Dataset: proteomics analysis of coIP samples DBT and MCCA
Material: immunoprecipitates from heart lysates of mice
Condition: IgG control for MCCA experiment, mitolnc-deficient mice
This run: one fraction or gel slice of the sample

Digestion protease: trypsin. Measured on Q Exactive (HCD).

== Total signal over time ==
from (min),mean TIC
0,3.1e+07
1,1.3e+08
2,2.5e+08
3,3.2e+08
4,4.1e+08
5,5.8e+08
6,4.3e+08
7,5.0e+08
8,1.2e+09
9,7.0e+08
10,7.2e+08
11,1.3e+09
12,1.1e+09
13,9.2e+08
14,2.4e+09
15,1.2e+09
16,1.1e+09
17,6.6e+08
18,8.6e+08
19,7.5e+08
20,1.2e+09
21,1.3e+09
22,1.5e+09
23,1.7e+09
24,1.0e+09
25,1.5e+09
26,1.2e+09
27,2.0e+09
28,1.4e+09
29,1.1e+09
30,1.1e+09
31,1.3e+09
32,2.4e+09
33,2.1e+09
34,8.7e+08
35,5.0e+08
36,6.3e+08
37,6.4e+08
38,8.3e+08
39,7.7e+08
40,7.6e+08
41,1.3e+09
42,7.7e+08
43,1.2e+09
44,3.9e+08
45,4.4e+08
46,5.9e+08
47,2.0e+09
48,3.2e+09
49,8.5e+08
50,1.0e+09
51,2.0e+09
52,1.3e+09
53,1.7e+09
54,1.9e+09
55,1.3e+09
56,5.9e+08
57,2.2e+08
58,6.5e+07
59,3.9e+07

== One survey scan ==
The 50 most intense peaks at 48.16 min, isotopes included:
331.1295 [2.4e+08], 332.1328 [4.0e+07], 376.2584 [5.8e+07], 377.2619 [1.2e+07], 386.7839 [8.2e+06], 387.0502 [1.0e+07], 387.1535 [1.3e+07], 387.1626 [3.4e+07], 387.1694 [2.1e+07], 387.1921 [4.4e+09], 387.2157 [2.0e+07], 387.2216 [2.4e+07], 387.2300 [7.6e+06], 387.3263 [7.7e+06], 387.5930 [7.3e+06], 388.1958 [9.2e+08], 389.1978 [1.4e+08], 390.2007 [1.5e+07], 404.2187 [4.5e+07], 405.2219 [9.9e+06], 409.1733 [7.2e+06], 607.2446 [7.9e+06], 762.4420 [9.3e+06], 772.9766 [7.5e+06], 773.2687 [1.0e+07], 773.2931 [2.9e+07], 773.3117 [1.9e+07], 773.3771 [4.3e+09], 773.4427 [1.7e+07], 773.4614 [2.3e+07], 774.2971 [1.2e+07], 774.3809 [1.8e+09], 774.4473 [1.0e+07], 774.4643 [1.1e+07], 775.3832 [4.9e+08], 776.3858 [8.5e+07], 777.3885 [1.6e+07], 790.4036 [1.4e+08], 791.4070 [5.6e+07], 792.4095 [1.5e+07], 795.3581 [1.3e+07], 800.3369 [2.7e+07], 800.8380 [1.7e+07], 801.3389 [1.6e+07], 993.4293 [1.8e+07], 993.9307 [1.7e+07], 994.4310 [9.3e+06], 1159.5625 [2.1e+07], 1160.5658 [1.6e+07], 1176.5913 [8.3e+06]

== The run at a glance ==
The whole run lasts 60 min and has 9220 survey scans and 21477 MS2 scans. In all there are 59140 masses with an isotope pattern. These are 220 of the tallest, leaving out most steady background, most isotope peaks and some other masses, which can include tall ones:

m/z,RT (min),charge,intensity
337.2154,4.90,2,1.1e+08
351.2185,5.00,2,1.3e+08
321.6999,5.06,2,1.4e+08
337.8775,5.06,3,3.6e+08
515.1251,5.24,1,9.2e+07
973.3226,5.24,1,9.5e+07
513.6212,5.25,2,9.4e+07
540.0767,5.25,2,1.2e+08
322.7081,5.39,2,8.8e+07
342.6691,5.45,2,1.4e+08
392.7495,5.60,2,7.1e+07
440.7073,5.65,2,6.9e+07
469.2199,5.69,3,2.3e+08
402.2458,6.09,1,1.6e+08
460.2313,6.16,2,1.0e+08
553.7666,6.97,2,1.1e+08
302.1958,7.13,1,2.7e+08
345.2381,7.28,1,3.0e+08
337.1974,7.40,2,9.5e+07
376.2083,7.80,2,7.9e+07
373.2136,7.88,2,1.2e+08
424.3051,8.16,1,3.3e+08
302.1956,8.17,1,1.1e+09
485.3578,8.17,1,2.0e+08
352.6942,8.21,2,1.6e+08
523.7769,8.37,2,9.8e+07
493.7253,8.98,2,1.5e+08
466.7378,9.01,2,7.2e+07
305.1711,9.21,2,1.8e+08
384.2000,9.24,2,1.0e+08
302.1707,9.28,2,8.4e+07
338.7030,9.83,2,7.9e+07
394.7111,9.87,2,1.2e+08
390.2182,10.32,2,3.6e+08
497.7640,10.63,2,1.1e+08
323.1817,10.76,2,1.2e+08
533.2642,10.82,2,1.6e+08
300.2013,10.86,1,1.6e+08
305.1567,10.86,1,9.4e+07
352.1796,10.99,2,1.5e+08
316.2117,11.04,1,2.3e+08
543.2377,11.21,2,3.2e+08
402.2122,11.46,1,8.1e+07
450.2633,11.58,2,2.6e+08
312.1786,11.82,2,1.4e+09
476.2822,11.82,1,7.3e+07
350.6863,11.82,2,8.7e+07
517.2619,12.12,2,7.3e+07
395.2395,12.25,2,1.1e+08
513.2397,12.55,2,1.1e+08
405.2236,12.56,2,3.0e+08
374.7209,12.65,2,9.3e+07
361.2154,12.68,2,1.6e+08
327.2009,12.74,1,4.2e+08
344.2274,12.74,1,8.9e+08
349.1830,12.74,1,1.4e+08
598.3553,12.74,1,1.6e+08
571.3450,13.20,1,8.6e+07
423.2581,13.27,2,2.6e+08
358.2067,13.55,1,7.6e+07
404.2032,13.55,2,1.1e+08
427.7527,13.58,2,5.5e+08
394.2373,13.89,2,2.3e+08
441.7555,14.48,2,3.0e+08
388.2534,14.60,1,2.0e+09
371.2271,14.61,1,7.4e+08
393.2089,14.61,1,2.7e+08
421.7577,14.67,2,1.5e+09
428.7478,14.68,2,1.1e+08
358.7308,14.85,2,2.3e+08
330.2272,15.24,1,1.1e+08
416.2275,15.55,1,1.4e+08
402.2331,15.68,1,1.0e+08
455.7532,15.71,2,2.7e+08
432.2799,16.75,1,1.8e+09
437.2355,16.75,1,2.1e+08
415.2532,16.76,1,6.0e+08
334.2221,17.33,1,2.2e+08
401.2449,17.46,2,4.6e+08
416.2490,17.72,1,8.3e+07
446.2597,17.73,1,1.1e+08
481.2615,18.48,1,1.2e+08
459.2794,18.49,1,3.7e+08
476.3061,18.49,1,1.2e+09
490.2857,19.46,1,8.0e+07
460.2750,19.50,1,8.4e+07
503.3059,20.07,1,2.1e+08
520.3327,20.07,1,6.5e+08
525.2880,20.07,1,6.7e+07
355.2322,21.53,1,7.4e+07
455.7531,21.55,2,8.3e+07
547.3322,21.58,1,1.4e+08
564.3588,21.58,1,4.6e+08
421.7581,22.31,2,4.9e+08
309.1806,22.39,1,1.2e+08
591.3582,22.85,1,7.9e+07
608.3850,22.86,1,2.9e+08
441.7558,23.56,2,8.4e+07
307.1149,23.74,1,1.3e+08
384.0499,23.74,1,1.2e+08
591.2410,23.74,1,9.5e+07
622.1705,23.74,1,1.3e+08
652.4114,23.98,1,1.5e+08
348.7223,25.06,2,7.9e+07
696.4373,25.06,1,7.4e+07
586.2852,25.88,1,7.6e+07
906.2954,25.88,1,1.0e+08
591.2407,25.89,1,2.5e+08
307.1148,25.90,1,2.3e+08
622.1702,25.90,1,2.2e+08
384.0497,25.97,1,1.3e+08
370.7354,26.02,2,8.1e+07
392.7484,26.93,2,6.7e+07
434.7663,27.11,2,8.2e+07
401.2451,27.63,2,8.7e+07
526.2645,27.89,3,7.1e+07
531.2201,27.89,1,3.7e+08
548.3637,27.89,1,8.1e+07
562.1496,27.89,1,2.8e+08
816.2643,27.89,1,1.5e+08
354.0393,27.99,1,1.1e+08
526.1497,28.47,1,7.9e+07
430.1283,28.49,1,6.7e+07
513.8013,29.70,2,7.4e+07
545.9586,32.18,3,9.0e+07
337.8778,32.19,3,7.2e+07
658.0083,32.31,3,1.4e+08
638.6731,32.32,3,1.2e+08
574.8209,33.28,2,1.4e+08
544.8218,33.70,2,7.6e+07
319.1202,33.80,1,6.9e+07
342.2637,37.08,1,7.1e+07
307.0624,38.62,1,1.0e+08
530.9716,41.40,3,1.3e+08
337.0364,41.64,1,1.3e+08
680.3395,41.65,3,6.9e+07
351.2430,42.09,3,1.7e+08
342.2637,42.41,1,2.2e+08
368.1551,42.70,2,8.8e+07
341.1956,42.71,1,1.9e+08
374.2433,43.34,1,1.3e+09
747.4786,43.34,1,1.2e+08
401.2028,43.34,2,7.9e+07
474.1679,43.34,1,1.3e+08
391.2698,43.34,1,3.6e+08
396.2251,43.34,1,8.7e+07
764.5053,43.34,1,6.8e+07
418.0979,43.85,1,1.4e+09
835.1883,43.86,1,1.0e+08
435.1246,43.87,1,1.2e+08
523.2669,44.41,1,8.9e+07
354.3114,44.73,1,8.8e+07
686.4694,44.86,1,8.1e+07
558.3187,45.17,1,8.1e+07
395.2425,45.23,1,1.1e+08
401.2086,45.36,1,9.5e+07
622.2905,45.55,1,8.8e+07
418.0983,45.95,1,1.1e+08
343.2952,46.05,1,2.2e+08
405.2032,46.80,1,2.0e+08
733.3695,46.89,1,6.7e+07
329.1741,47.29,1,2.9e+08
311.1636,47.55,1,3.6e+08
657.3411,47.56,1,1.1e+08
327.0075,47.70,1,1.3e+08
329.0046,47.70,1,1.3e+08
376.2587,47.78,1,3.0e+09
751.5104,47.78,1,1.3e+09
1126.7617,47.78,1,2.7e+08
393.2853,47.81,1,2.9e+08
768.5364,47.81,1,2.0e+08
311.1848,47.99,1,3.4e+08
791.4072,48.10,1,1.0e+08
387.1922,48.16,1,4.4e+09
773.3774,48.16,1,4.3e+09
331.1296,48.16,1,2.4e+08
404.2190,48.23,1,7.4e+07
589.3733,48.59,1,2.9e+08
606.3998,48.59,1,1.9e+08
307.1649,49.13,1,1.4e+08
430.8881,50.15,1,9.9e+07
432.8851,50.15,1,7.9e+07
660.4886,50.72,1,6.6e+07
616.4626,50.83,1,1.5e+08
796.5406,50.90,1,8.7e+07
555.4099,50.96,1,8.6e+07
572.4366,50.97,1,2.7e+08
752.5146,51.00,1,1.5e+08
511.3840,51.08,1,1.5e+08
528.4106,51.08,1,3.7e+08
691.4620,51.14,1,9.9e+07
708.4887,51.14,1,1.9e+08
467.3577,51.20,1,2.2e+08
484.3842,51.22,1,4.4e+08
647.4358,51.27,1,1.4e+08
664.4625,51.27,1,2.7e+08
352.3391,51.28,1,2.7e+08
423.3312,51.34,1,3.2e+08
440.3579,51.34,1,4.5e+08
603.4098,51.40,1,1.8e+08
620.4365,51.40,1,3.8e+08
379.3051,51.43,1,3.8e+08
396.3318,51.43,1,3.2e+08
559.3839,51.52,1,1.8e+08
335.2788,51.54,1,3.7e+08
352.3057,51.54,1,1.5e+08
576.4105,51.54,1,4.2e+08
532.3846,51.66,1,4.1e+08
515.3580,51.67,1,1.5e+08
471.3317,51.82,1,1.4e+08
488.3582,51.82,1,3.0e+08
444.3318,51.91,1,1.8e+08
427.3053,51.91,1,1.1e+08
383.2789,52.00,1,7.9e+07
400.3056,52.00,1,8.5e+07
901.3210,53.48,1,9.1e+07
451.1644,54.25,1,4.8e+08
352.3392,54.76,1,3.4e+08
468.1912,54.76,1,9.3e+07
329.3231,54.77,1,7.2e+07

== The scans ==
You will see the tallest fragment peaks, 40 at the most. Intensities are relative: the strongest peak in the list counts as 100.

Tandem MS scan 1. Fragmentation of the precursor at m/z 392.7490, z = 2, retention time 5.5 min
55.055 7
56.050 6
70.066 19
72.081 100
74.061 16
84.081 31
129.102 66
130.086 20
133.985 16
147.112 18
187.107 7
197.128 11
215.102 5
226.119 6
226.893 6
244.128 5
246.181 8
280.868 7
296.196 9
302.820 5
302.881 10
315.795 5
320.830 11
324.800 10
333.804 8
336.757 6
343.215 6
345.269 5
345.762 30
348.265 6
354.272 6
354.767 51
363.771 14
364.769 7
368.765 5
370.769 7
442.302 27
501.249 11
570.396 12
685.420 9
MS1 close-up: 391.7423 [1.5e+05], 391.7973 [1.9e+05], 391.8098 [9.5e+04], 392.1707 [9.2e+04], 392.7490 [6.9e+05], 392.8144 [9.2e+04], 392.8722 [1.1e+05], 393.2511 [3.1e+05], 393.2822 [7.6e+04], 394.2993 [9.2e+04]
Annotation: 70.066 imm P, 72.081 imm V, 84.081 imm K-NH3, 129.102 y1-H2O, 130.086 y1-NH3, 147.112 y1, 246.181 y2, 343.215 y6²⁺, 685.420 y6
Best hit: VKPDVVK
Certainty: 0.90
Protein: RRP15-like protein (Rrp15, Q9CYX7)

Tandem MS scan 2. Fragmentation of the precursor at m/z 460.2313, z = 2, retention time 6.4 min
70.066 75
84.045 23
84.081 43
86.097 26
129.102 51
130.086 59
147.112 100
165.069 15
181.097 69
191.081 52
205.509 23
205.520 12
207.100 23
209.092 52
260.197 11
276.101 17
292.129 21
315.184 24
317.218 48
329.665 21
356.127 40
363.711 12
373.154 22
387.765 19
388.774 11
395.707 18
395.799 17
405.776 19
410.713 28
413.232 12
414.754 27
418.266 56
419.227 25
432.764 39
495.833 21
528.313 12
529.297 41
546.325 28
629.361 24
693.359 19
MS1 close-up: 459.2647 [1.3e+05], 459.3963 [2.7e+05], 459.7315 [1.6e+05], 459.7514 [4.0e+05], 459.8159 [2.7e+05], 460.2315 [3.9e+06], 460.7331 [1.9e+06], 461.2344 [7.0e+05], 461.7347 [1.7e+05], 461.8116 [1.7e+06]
Annotation: 70.066 imm P, 84.045 imm E-H2O, 84.081 imm K-NH3, 86.097 imm L/I, 129.102 y1-H2O, 130.086 y1-NH3, 147.112 y1, 209.092 b2-H2O, 260.197 y2, 276.101 int M(ox)Q, 317.218 y3, 356.127 b3-H2O, 363.711 y7-CH4SO²⁺, 373.154 int PM(ox)Q, 395.707 y7²⁺, 418.266 y4, 528.313 y5-H2O, 529.297 y5-NH3, 546.325 y5, 629.361 y6-CH4SO, 693.359 y6
Best hit: EPM(ox)QTGIK
Certainty: 0.70
Could also be: EPM(ox)QTGLK (prob. 0.25)
The I/L forms fit the peaks equally well.
Protein: ATP synthase F(1) complex subunit alpha, mitochondrial (Atp5f1a, Q03265)

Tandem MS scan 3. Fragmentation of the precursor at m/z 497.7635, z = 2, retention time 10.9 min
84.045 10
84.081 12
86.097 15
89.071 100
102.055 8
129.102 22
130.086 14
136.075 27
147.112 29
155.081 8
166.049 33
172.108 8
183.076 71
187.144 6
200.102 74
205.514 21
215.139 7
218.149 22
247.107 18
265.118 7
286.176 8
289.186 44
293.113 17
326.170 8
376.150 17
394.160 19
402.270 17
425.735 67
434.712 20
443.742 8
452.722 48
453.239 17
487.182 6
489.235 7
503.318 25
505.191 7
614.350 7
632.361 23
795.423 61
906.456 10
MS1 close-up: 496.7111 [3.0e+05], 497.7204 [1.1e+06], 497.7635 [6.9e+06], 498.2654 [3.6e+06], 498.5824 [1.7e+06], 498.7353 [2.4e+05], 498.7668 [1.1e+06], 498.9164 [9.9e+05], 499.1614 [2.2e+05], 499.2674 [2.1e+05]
Annotation: 84.045 imm E-H2O, 84.081 imm K-NH3, 86.097 imm L/I, 102.055 imm E, 129.102 y1-H2O, 130.086 y1-NH3, 136.075 imm Y, 147.112 y1, 172.108 a2, 183.076 b2-NH3, 187.144 int TI-CO, 200.102 b2, 215.139 int TI, 218.149 y2, 265.118 int YE-CO, 286.176 int TIA, 289.186 y3, 293.113 int YE, 376.150 int YET-H2O, 394.160 int YET, 402.270 y4, 453.239 y8-H2O²⁺, 503.318 y5, 614.350 y6-H2O, 632.361 y6, 795.423 y7, 906.456 y8-NH3
Best hit: AQYETIAAK
Certainty: 0.99
Protein: Desmin (Des, P31001)

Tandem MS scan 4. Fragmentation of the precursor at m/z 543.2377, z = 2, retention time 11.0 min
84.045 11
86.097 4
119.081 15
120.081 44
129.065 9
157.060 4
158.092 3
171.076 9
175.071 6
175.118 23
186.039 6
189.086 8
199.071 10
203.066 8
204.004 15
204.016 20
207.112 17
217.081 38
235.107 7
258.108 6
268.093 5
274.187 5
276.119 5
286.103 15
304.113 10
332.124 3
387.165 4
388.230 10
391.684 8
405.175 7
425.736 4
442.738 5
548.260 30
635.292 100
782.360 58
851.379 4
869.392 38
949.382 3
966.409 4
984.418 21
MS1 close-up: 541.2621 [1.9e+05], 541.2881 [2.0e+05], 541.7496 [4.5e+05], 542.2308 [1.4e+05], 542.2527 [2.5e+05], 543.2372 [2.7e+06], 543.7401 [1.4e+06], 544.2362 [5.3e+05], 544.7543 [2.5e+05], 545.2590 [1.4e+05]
Annotation: 120.081 imm F, 158.092 y1-NH3, 175.071 int DS-CO, 175.118 y1, 189.086 a2, 199.071 b2-H2O, 203.066 int DS, 207.112 int SF-CO, 217.081 b2, 235.107 int SF, 274.187 y2, 276.119 a3, 286.103 b3-H2O, 304.113 b3, 388.230 y3, 391.684 y6²⁺, 548.260 y4, 635.292 y5, 782.360 y6, 851.379 y7-H2O, 869.392 y7, 966.409 y8-H2O, 984.418 y8
Best hit: TDSFSC(cam)NVR
Certainty: 0.99
Protein: Ighg protein (Ighg, Q91Z05)

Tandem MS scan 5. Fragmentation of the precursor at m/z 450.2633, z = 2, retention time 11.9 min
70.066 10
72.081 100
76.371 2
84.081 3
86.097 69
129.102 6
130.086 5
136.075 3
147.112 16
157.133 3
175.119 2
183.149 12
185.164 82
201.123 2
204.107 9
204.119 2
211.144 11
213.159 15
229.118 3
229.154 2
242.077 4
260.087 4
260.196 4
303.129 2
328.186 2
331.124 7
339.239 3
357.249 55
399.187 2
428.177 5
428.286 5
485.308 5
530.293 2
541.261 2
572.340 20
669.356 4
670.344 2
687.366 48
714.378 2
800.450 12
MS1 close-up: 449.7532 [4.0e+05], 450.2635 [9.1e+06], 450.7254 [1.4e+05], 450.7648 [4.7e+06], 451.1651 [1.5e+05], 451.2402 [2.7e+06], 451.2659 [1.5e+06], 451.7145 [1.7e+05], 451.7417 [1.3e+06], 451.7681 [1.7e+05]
Annotation: 70.066 imm P, 72.081 imm V, 84.081 imm K-NH3, 86.097 imm L/I, 129.102 y1-H2O, 130.086 y1-NH3, 147.112 y1, 183.149 int PI-CO, 185.164 a2, 201.123 int LD-CO, 211.144 int PI, 213.159 b2, 229.118 int LD, 242.077 int DSG-H2O, 260.087 int DSG, 260.196 y2, 328.186 b3, 331.124 int DSGA, 339.239 y3-H2O, 357.249 y3, 428.286 y4, 485.308 y5, 572.340 y6, 669.356 y7-H2O, 670.344 y7-NH3, 687.366 y7, 800.450 y8
Best hit: VLDSGAPIK
Certainty: 0.99
Protein: ATP synthase F(1) complex catalytic subunit beta, mitochondrial (Atp5f1b, P56480)

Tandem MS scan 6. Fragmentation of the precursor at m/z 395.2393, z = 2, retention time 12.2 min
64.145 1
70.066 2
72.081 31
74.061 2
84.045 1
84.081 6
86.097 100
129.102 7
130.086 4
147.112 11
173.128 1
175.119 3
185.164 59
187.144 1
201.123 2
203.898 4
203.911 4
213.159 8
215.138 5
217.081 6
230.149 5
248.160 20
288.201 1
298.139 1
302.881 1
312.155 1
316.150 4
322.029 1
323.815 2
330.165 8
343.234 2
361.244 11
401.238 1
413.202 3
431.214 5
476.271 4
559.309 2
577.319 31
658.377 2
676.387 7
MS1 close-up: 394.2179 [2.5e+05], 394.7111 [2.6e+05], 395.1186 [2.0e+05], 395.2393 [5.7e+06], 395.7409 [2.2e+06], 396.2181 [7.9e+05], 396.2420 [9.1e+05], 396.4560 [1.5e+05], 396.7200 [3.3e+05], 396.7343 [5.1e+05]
Annotation: 72.081 imm V, 74.061 imm T, 84.081 imm K-NH3, 86.097 imm L/I, 129.102 y1-H2O, 130.086 y1-NH3, 147.112 y1, 173.128 int VT-CO, 185.164 a2, 187.144 int LT-CO, 201.123 int VT, 213.159 b2, 215.138 int LT, 217.081 int TD, 230.149 y2-H2O, 248.160 y2, 298.139 int VTD-H2O, 312.155 int TDL-H2O, 316.150 int VTD, 330.165 int TDL, 343.234 y3-H2O, 361.244 y3, 431.214 int TDLT, 476.271 y4, 559.309 y5-H2O, 577.319 y5, 658.377 y6-H2O, 676.387 y6
Best hit: LVTDLTK
Certainty: 0.99
Protein: Albumin (ALB, P02769, Bos taurus), a common contaminant

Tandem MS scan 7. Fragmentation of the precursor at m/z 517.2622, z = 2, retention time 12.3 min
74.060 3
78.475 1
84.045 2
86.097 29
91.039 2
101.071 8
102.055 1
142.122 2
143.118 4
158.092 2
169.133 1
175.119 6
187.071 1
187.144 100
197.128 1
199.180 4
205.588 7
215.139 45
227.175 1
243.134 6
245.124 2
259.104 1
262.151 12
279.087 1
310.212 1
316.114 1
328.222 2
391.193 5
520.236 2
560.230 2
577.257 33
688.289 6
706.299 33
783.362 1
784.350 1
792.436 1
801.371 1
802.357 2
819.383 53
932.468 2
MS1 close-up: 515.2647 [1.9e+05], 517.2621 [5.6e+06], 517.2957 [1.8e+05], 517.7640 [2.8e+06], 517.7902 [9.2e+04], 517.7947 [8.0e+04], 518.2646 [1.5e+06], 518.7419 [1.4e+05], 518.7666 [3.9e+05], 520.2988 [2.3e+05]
Annotation: 74.060 a1, 84.045 imm E-H2O, 86.097 imm L/I, 102.055 imm E, 158.092 y1-NH3, 175.119 y1, 187.071 int EG, 187.144 a2, 197.128 b2-H2O, 199.180 int LL-CO, 215.139 b2, 227.175 int LL, 243.134 int LE, 245.124 y2-NH3, 262.151 y2, 310.212 b3-H2O, 316.114 int EGE, 328.222 b3, 391.193 y3, 520.236 y4, 560.230 y5-NH3, 577.257 y5, 688.289 y6-H2O, 706.299 y6, 801.371 y7-H2O, 802.357 y7-NH3, 819.383 y7, 932.468 y8
Best hit: TLLEGEESR
Certainty: 0.99
Protein: Keratin, type II cytoskeletal 1 (KRT1, P04264, Homo sapiens) (or a close relative), a common contaminant

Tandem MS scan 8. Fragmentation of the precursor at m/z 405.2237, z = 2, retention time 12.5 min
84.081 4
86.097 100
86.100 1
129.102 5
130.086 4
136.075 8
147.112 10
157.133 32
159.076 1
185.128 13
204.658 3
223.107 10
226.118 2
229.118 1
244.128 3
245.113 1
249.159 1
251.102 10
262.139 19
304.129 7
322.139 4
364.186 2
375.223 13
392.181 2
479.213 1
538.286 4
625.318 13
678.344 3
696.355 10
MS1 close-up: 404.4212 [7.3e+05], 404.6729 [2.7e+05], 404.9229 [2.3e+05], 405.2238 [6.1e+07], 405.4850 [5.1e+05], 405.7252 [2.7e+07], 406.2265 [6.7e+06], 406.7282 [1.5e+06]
Annotation: 84.081 imm K-NH3, 86.097 imm L/I, 129.102 y1-H2O, 130.086 y1-NH3, 136.075 imm Y, 147.112 y1, 157.133 a2, 159.076 int AS, 185.128 b2, 223.107 int SY-CO, 229.118 int LD, 244.128 y2-H2O, 245.113 y2-NH3, 251.102 int SY, 262.139 y2, 304.129 int ASY-H2O, 322.139 int ASY, 364.186 int SYL, 375.223 y3, 392.181 int YLD, 479.213 int SYLD, 538.286 y4, 625.318 y5, 678.344 y6-H2O, 696.355 y6
Best hit: LASYLDK
Certainty: 0.99
Protein: Keratin, type I cytoskeletal 10 (KRT10, P13645, Homo sapiens) (or a close relative), a common contaminant

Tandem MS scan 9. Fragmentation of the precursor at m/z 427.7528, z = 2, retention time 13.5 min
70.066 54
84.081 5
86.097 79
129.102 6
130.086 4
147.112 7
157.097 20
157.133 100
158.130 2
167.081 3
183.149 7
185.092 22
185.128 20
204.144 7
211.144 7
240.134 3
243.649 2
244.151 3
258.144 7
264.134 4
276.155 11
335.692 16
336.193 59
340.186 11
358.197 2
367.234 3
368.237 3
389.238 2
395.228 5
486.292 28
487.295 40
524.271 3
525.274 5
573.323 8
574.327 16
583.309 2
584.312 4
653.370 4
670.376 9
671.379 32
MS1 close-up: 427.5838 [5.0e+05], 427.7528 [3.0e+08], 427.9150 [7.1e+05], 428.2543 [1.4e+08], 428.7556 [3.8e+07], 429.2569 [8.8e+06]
Annotation: 70.066 imm P, 84.081 imm K-NH3, 86.097 imm L/I, 129.102 y1-H2O, 130.086 y1-NH3, 147.112 y1, 157.097 int PS-CO, 157.133 a2, 167.081 int PS-H2O, 183.149 int LP-CO, 185.092 int PS, 185.128 b2, 211.144 int LP, 243.649 y4²⁺, 258.144 y2-H2O, 276.155 y2, 335.692 y6²⁺, 340.186 int PIE, 389.238 y3, 395.228 int LPSP, 486.292 y4, 524.271 int PSPIE, 573.323 y5, 670.376 y6
Best hit: ALPSPIEK
Certainty: 0.99
Protein: Igh protein (Igh, Q58E56)

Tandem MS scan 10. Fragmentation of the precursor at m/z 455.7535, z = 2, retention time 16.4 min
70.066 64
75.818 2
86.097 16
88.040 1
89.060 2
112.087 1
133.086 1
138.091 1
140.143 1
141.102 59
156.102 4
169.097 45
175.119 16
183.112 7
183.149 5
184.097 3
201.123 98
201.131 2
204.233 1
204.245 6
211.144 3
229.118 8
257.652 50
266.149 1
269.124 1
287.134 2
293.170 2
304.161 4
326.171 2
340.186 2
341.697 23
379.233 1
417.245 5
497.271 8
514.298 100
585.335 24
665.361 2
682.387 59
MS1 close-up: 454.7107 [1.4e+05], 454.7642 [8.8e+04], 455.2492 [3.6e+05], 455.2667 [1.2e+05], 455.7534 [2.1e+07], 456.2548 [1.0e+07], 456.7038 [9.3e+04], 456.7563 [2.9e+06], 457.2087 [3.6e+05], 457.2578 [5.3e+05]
Annotation: 70.066 imm P, 86.097 imm L/I, 88.040 a1, 112.087 imm R-NH3, 141.102 int PA-CO, 169.097 int PA, 175.119 y1, 183.149 int LP-CO, 201.123 a2, 211.144 int LP, 229.118 b2, 257.652 y4²⁺, 266.149 int PAP, 287.134 y2-NH3, 293.170 y5²⁺, 304.161 y2, 326.171 b3, 340.186 int PIE, 341.697 y6²⁺, 379.233 int LPAP, 417.245 y3, 497.271 y4-NH3, 514.298 y4, 585.335 y5, 665.361 y6-NH3, 682.387 y6
Best hit: DLPAPIER
Certainty: 0.99
Protein: Immunoglobulin heavy constant gamma 2A (Ighg2a, P01865) (or a close relative)

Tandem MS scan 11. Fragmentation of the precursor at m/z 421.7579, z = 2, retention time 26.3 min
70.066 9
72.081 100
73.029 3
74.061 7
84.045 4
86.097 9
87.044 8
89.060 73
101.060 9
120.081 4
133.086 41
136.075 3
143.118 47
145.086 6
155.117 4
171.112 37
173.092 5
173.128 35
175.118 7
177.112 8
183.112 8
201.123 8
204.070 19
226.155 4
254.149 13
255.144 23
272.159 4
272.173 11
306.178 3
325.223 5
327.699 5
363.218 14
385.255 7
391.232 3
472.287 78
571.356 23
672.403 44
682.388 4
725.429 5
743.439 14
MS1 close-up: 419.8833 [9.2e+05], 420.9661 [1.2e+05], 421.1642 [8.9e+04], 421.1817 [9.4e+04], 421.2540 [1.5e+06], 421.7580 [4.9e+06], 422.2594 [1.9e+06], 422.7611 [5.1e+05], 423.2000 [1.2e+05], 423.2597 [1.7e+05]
Annotation: 70.066 imm P, 72.081 imm V, 74.061 imm T, 86.097 imm L/I, 143.118 a2, 171.112 b2, 173.092 int AT, 173.128 int TV-CO, 175.118 y1, 183.112 int TV-H2O, 201.123 int TV, 254.149 b3-H2O, 255.144 y2-NH3, 272.159 b3, 272.173 y2, 327.699 y6-H2O²⁺, 363.218 y7-H2O²⁺, 385.255 y3, 472.287 y4, 672.403 y6, 725.429 y7-H2O, 743.439 y7
Best hit: VATVSLPR
Certainty: 0.99
Protein: Trypsin (P00761, Sus scrofa), a common contaminant

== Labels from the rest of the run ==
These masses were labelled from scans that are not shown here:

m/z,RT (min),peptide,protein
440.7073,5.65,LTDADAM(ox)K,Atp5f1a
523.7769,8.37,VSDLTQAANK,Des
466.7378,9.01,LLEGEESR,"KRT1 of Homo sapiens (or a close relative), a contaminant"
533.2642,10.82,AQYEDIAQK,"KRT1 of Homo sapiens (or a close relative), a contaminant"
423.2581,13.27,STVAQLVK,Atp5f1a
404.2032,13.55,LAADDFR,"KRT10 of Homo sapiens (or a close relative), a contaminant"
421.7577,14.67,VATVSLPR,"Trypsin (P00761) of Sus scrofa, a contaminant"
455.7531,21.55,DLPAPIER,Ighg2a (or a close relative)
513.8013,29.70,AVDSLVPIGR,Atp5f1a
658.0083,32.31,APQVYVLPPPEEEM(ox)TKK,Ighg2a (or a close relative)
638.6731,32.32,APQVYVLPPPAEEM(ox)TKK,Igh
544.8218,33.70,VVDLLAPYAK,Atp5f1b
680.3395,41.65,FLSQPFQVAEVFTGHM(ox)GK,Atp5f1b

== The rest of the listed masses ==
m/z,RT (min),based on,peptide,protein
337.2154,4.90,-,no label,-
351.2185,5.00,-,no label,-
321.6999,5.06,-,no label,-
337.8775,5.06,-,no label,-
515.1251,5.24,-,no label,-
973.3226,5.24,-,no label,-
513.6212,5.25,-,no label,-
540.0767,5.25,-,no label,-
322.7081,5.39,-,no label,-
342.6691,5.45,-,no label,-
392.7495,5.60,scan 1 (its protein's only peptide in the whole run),VKPDVVK,Rrp15 (rests on one peptide)
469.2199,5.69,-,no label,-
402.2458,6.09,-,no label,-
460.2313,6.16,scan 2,EPM(ox)QTGIK (I or L uncertain),Atp5f1a
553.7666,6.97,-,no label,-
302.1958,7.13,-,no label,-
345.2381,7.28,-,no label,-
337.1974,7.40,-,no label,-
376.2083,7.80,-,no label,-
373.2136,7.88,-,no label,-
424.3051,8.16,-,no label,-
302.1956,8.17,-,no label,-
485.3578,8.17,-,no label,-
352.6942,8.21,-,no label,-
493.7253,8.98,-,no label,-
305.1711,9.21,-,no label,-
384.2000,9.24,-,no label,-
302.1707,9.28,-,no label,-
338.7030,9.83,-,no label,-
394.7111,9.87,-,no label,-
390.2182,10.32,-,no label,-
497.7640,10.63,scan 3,AQYETIAAK,Des
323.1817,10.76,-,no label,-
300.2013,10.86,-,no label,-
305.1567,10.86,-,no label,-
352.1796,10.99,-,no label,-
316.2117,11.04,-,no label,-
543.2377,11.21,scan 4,TDSFSC(cam)NVR,Ighg
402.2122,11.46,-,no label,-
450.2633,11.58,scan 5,VLDSGAPIK,Atp5f1b
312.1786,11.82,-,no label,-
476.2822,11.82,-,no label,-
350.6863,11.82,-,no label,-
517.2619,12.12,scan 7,TLLEGEESR,"KRT1 of Homo sapiens (or a close relative), a contaminant"
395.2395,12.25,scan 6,LVTDLTK,"ALB of Bos taurus, a contaminant"
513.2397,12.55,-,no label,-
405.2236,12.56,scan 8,LASYLDK,"KRT10 of Homo sapiens (or a close relative), a contaminant"
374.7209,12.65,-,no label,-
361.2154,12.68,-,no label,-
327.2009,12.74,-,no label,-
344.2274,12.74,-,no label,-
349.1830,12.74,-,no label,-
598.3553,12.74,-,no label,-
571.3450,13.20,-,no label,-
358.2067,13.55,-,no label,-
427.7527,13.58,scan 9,ALPSPIEK,Igh
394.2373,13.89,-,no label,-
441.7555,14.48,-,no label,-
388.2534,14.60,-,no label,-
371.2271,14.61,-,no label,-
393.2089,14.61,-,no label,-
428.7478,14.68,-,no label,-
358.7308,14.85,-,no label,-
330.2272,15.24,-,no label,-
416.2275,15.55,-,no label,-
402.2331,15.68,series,"probably an ethoxylated polymer, one of a series 44.026 Da apart in neutral mass",-
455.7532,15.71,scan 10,DLPAPIER,Ighg2a (or a close relative)
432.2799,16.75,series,"probably an ethoxylated polymer, one of a series 44.026 Da apart in neutral mass",-
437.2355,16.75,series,"probably an ethoxylated polymer, one of a series 44.026 Da apart in neutral mass",-
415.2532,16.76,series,"probably an ethoxylated polymer, one of a series 44.026 Da apart in neutral mass",-
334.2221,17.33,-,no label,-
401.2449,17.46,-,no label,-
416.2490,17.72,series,"probably an ethoxylated polymer, one of a series 44.026 Da apart in neutral mass",-
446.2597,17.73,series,"probably an ethoxylated polymer, one of a series 44.026 Da apart in neutral mass",-
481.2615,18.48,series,"probably an ethoxylated polymer, one of a series 44.026 Da apart in neutral mass",-
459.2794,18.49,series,"probably an ethoxylated polymer, one of a series 44.026 Da apart in neutral mass",-
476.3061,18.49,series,"probably an ethoxylated polymer, one of a series 44.026 Da apart in neutral mass",-
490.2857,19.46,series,"probably an ethoxylated polymer, one of a series 44.026 Da apart in neutral mass",-
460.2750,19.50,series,"probably an ethoxylated polymer, one of a series 44.026 Da apart in neutral mass",-
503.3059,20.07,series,"probably an ethoxylated polymer, one of a series 44.026 Da apart in neutral mass",-
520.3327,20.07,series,"probably an ethoxylated polymer, one of a series 44.026 Da apart in neutral mass",-
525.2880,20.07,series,"probably an ethoxylated polymer, one of a series 44.026 Da apart in neutral mass",-
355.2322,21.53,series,"probably an ethoxylated polymer, one of a series 44.026 Da apart in neutral mass",-
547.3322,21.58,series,"probably an ethoxylated polymer, one of a series 44.026 Da apart in neutral mass",-
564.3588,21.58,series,"probably an ethoxylated polymer, one of a series 44.026 Da apart in neutral mass",-
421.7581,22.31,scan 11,VATVSLPR,"Trypsin (P00761) of Sus scrofa, a contaminant"
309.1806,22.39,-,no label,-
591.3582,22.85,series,"probably an ethoxylated polymer, one of a series 44.026 Da apart in neutral mass",-
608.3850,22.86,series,"probably an ethoxylated polymer, one of a series 44.026 Da apart in neutral mass",-
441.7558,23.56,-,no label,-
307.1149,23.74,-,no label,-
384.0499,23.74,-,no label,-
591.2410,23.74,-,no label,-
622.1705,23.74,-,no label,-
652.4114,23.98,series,"probably an ethoxylated polymer, one of a series 44.026 Da apart in neutral mass",-
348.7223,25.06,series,"probably an ethoxylated polymer, one of a series 44.026 Da apart in neutral mass",-
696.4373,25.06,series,"probably an ethoxylated polymer, one of a series 44.026 Da apart in neutral mass",-
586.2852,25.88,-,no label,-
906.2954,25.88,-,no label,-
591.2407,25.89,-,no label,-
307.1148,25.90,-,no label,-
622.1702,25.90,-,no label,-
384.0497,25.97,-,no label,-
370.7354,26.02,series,"probably an ethoxylated polymer, one of a series 44.026 Da apart in neutral mass",-
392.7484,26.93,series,"probably an ethoxylated polymer, one of a series 44.026 Da apart in neutral mass",-
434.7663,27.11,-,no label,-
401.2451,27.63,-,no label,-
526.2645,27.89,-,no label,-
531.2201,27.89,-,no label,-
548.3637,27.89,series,"probably an ethoxylated polymer, one of a series 44.026 Da apart in neutral mass",-
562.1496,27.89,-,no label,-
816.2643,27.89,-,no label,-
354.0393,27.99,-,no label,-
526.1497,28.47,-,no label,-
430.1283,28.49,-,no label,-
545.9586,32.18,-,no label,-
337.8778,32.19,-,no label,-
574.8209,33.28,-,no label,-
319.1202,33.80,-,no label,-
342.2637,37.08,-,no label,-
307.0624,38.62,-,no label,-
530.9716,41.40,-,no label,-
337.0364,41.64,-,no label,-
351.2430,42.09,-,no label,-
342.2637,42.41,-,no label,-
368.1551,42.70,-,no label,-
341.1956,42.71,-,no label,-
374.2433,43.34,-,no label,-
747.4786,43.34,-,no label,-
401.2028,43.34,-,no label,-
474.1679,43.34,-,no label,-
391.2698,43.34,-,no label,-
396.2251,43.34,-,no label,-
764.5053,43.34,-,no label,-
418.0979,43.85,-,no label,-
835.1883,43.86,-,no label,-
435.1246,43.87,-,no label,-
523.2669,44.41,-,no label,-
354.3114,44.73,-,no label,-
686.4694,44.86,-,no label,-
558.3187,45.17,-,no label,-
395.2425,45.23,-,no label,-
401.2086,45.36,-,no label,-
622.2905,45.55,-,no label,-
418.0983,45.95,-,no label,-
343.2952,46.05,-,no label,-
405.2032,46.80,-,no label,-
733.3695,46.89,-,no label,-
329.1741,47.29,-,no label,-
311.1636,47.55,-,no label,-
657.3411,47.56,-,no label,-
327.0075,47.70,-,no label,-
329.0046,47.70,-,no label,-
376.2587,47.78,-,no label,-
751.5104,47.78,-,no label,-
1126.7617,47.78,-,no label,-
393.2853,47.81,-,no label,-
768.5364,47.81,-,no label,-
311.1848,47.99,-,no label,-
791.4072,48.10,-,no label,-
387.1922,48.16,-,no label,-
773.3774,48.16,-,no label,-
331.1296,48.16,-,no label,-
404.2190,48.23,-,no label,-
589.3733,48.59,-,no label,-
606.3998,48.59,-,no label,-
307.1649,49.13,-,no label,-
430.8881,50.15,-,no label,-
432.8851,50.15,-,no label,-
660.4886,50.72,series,"probably an ethoxylated polymer, one of a series 44.026 Da apart in neutral mass",-
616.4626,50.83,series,"probably an ethoxylated polymer, one of a series 44.026 Da apart in neutral mass",-
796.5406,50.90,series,"probably an ethoxylated polymer, one of a series 44.026 Da apart in neutral mass",-
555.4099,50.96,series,"probably an ethoxylated polymer, one of a series 44.026 Da apart in neutral mass",-
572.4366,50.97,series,"probably an ethoxylated polymer, one of a series 44.026 Da apart in neutral mass",-
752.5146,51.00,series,"probably an ethoxylated polymer, one of a series 44.026 Da apart in neutral mass",-
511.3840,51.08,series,"probably an ethoxylated polymer, one of a series 44.026 Da apart in neutral mass",-
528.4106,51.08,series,"probably an ethoxylated polymer, one of a series 44.026 Da apart in neutral mass",-
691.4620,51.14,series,"probably an ethoxylated polymer, one of a series 44.026 Da apart in neutral mass",-
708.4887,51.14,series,"probably an ethoxylated polymer, one of a series 44.026 Da apart in neutral mass",-
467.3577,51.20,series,"probably an ethoxylated polymer, one of a series 44.026 Da apart in neutral mass",-
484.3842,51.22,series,"probably an ethoxylated polymer, one of a series 44.026 Da apart in neutral mass",-
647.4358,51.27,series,"probably an ethoxylated polymer, one of a series 44.026 Da apart in neutral mass",-
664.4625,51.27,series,"probably an ethoxylated polymer, one of a series 44.026 Da apart in neutral mass",-
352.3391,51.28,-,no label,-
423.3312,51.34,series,"probably an ethoxylated polymer, one of a series 44.026 Da apart in neutral mass",-
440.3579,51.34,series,"probably an ethoxylated polymer, one of a series 44.026 Da apart in neutral mass",-
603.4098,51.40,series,"probably an ethoxylated polymer, one of a series 44.026 Da apart in neutral mass",-
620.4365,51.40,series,"probably an ethoxylated polymer, one of a series 44.026 Da apart in neutral mass",-
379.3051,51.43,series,"probably an ethoxylated polymer, one of a series 44.026 Da apart in neutral mass",-
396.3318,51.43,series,"probably an ethoxylated polymer, one of a series 44.026 Da apart in neutral mass",-
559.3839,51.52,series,"probably an ethoxylated polymer, one of a series 44.026 Da apart in neutral mass",-
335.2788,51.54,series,"probably an ethoxylated polymer, one of a series 44.026 Da apart in neutral mass",-
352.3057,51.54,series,"probably an ethoxylated polymer, one of a series 44.026 Da apart in neutral mass",-
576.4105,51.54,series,"probably an ethoxylated polymer, one of a series 44.026 Da apart in neutral mass",-
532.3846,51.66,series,"probably an ethoxylated polymer, one of a series 44.026 Da apart in neutral mass",-
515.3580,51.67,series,"probably an ethoxylated polymer, one of a series 44.026 Da apart in neutral mass",-
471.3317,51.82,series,"probably an ethoxylated polymer, one of a series 44.026 Da apart in neutral mass",-
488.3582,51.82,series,"probably an ethoxylated polymer, one of a series 44.026 Da apart in neutral mass",-
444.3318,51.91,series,"probably an ethoxylated polymer, one of a series 44.026 Da apart in neutral mass",-
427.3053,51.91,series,"probably an ethoxylated polymer, one of a series 44.026 Da apart in neutral mass",-
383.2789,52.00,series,"probably an ethoxylated polymer, one of a series 44.026 Da apart in neutral mass",-
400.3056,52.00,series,"probably an ethoxylated polymer, one of a series 44.026 Da apart in neutral mass",-
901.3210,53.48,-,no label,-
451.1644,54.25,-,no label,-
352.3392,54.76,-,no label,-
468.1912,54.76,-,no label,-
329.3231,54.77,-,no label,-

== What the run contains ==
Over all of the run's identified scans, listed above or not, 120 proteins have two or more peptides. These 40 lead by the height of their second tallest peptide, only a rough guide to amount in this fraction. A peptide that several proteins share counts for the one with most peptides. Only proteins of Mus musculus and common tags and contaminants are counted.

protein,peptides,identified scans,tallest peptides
"Immunoglobulin heavy constant gamma 2A (Ighg2a, P01865) (or a close relative)",20,236,2.7e+08 1.6e+08 1.4e+08
"Igh protein (Igh, Q58E56)",19,159,5.5e+08 1.2e+08 2.5e+07
"Keratin, type I cytoskeletal 10 (KRT10, P13645, Homo sapiens), a common contaminant",34,268,3.0e+08 1.1e+08 3.3e+07
"ATP synthase F(1) complex subunit alpha, mitochondrial (Atp5f1a, Q03265)",42,346,2.6e+08 1.0e+08 8.8e+07
"ATP synthase F(1) complex catalytic subunit beta, mitochondrial (Atp5f1b, P56480)",29,309,2.6e+08 1.0e+08 7.6e+07
"Desmin (Des, P31001)",33,193,1.1e+08 9.8e+07 6.6e+07
"Keratin, type II cytoskeletal 1 (KRT1, P04264, Homo sapiens), a common contaminant",36,253,1.6e+08 7.3e+07 7.2e+07
"Ighg protein (Ighg, Q91Z05)",20,118,3.2e+08 5.5e+07 4.2e+07
"Albumin (ALB, P02769, Bos taurus), a common contaminant",30,76,1.1e+08 5.4e+07 4.1e+07
"Igh protein (Igh, Q6PJA7)",18,57,4.1e+08 4.8e+07 4.4e+07
"Keratin, type I cytoskeletal 9 (KRT9, P35527, Homo sapiens), a common contaminant",21,97,4.9e+07 3.7e+07 2.4e+07
"Trypsin (P00761, Sus scrofa), a common contaminant",5,91,1.5e+09 3.2e+07 2.0e+06
Ig gamma-3 chain C region (P03987),9,89,3.0e+07 2.6e+07 2.6e+07
"Keratin, type II cytoskeletal 2 epidermal (KRT2, P35908, Homo sapiens), a common contaminant",27,101,7.0e+07 2.3e+07 2.0e+07
"Trifunctional enzyme subunit beta, mitochondrial (Hadhb, Q99JY0)",22,100,4.6e+07 2.0e+07 1.6e+07
"Igh protein (Igh, I6L985)",19,88,5.2e+07 2.0e+07 1.3e+07
"Albumin (Alb, P07724)",13,24,2.1e+07 2.0e+07 3.7e+06
"Vimentin (Vim, P20152)",23,48,3.6e+07 1.7e+07 1.1e+07
"TFG protein (Tfg, Q9Z1A1)",10,36,4.6e+07 1.7e+07 1.1e+07
"ADP/ATP translocase 1 (Slc25a4, P48962)",10,20,4.6e+07 1.7e+07 7.0e+06
"Succinate dehydrogenase [ubiquinone] flavoprotein subunit, mitochondrial (Sdha, Q8K2B3)",14,25,1.4e+07 1.3e+07 5.6e+06
"Igh protein (Igh, Q99LA6)",2,4,3.1e+07 1.1e+07
"Actin, alpha cardiac muscle 1 (Actc1, P68033) (or a close relative)",12,22,1.9e+07 1.0e+07 8.3e+06
"Igh protein (Igh-VJ558, Q99KA4)",10,27,1.8e+07 9.7e+06 9.3e+06
"60 kDa heat shock protein, mitochondrial (Hspd1, P63038)",10,10,9.7e+06 9.6e+06 6.9e+06
"Fumarate hydratase, mitochondrial (Fh, P97807)",6,8,1.6e+07 9.6e+06 2.5e+06
"Heterogeneous nuclear ribonucleoprotein L (Hnrnpl, Q8R081)",8,14,8.4e+06 8.3e+06 4.1e+06
"Keratin, type II cytoskeletal 5 (KRT5, P13647, Homo sapiens), a common contaminant",21,47,3.8e+07 8.0e+06 6.9e+06
"Keratin, type I cytoskeletal 14 (KRT14, P02533, Homo sapiens), a common contaminant",15,39,9.0e+06 7.8e+06 3.0e+06
"Ribonuclease inhibitor (Rnh1, Q91VI7)",5,29,1.2e+07 7.0e+06 4.2e+06
"Igh protein (Igh, Q4V9Z4)",3,12,9.8e+06 6.7e+06 1.5e+06
"Igh protein (Igh, Q2KHS9)",4,19,3.5e+07 6.2e+06 3.4e+06
"Elongation factor 1-alpha 2 (Eef1a2, P62631)",12,38,6.2e+06 5.9e+06 4.1e+06
"Tubulin alpha-1B chain (Tuba1b, P05213) (or a close relative)",12,14,1.1e+07 5.5e+06 3.1e+06
"Dihydrolipoyl dehydrogenase, mitochondrial (Dld, O08749)",7,8,1.0e+07 5.5e+06 2.2e+06
"Pyruvate dehydrogenase protein X component, mitochondrial (Pdhx, Q8BKZ9)",4,5,5.8e+06 5.5e+06 1.4e+06
"Myosin-6 (Myh6, Q02566)",19,28,1.2e+07 5.3e+06 3.8e+06
"Igh protein (Igh, Q6PIP8)",5,17,1.5e+07 5.2e+06 2.3e+06
"Immunoglobulin heavy constant mu (Ighm, P01872)",6,9,8.9e+06 5.0e+06 1.3e+06
"Annexin A7 (Anxa7, Q07076)",6,7,5.0e+06 5.0e+06 1.5e+06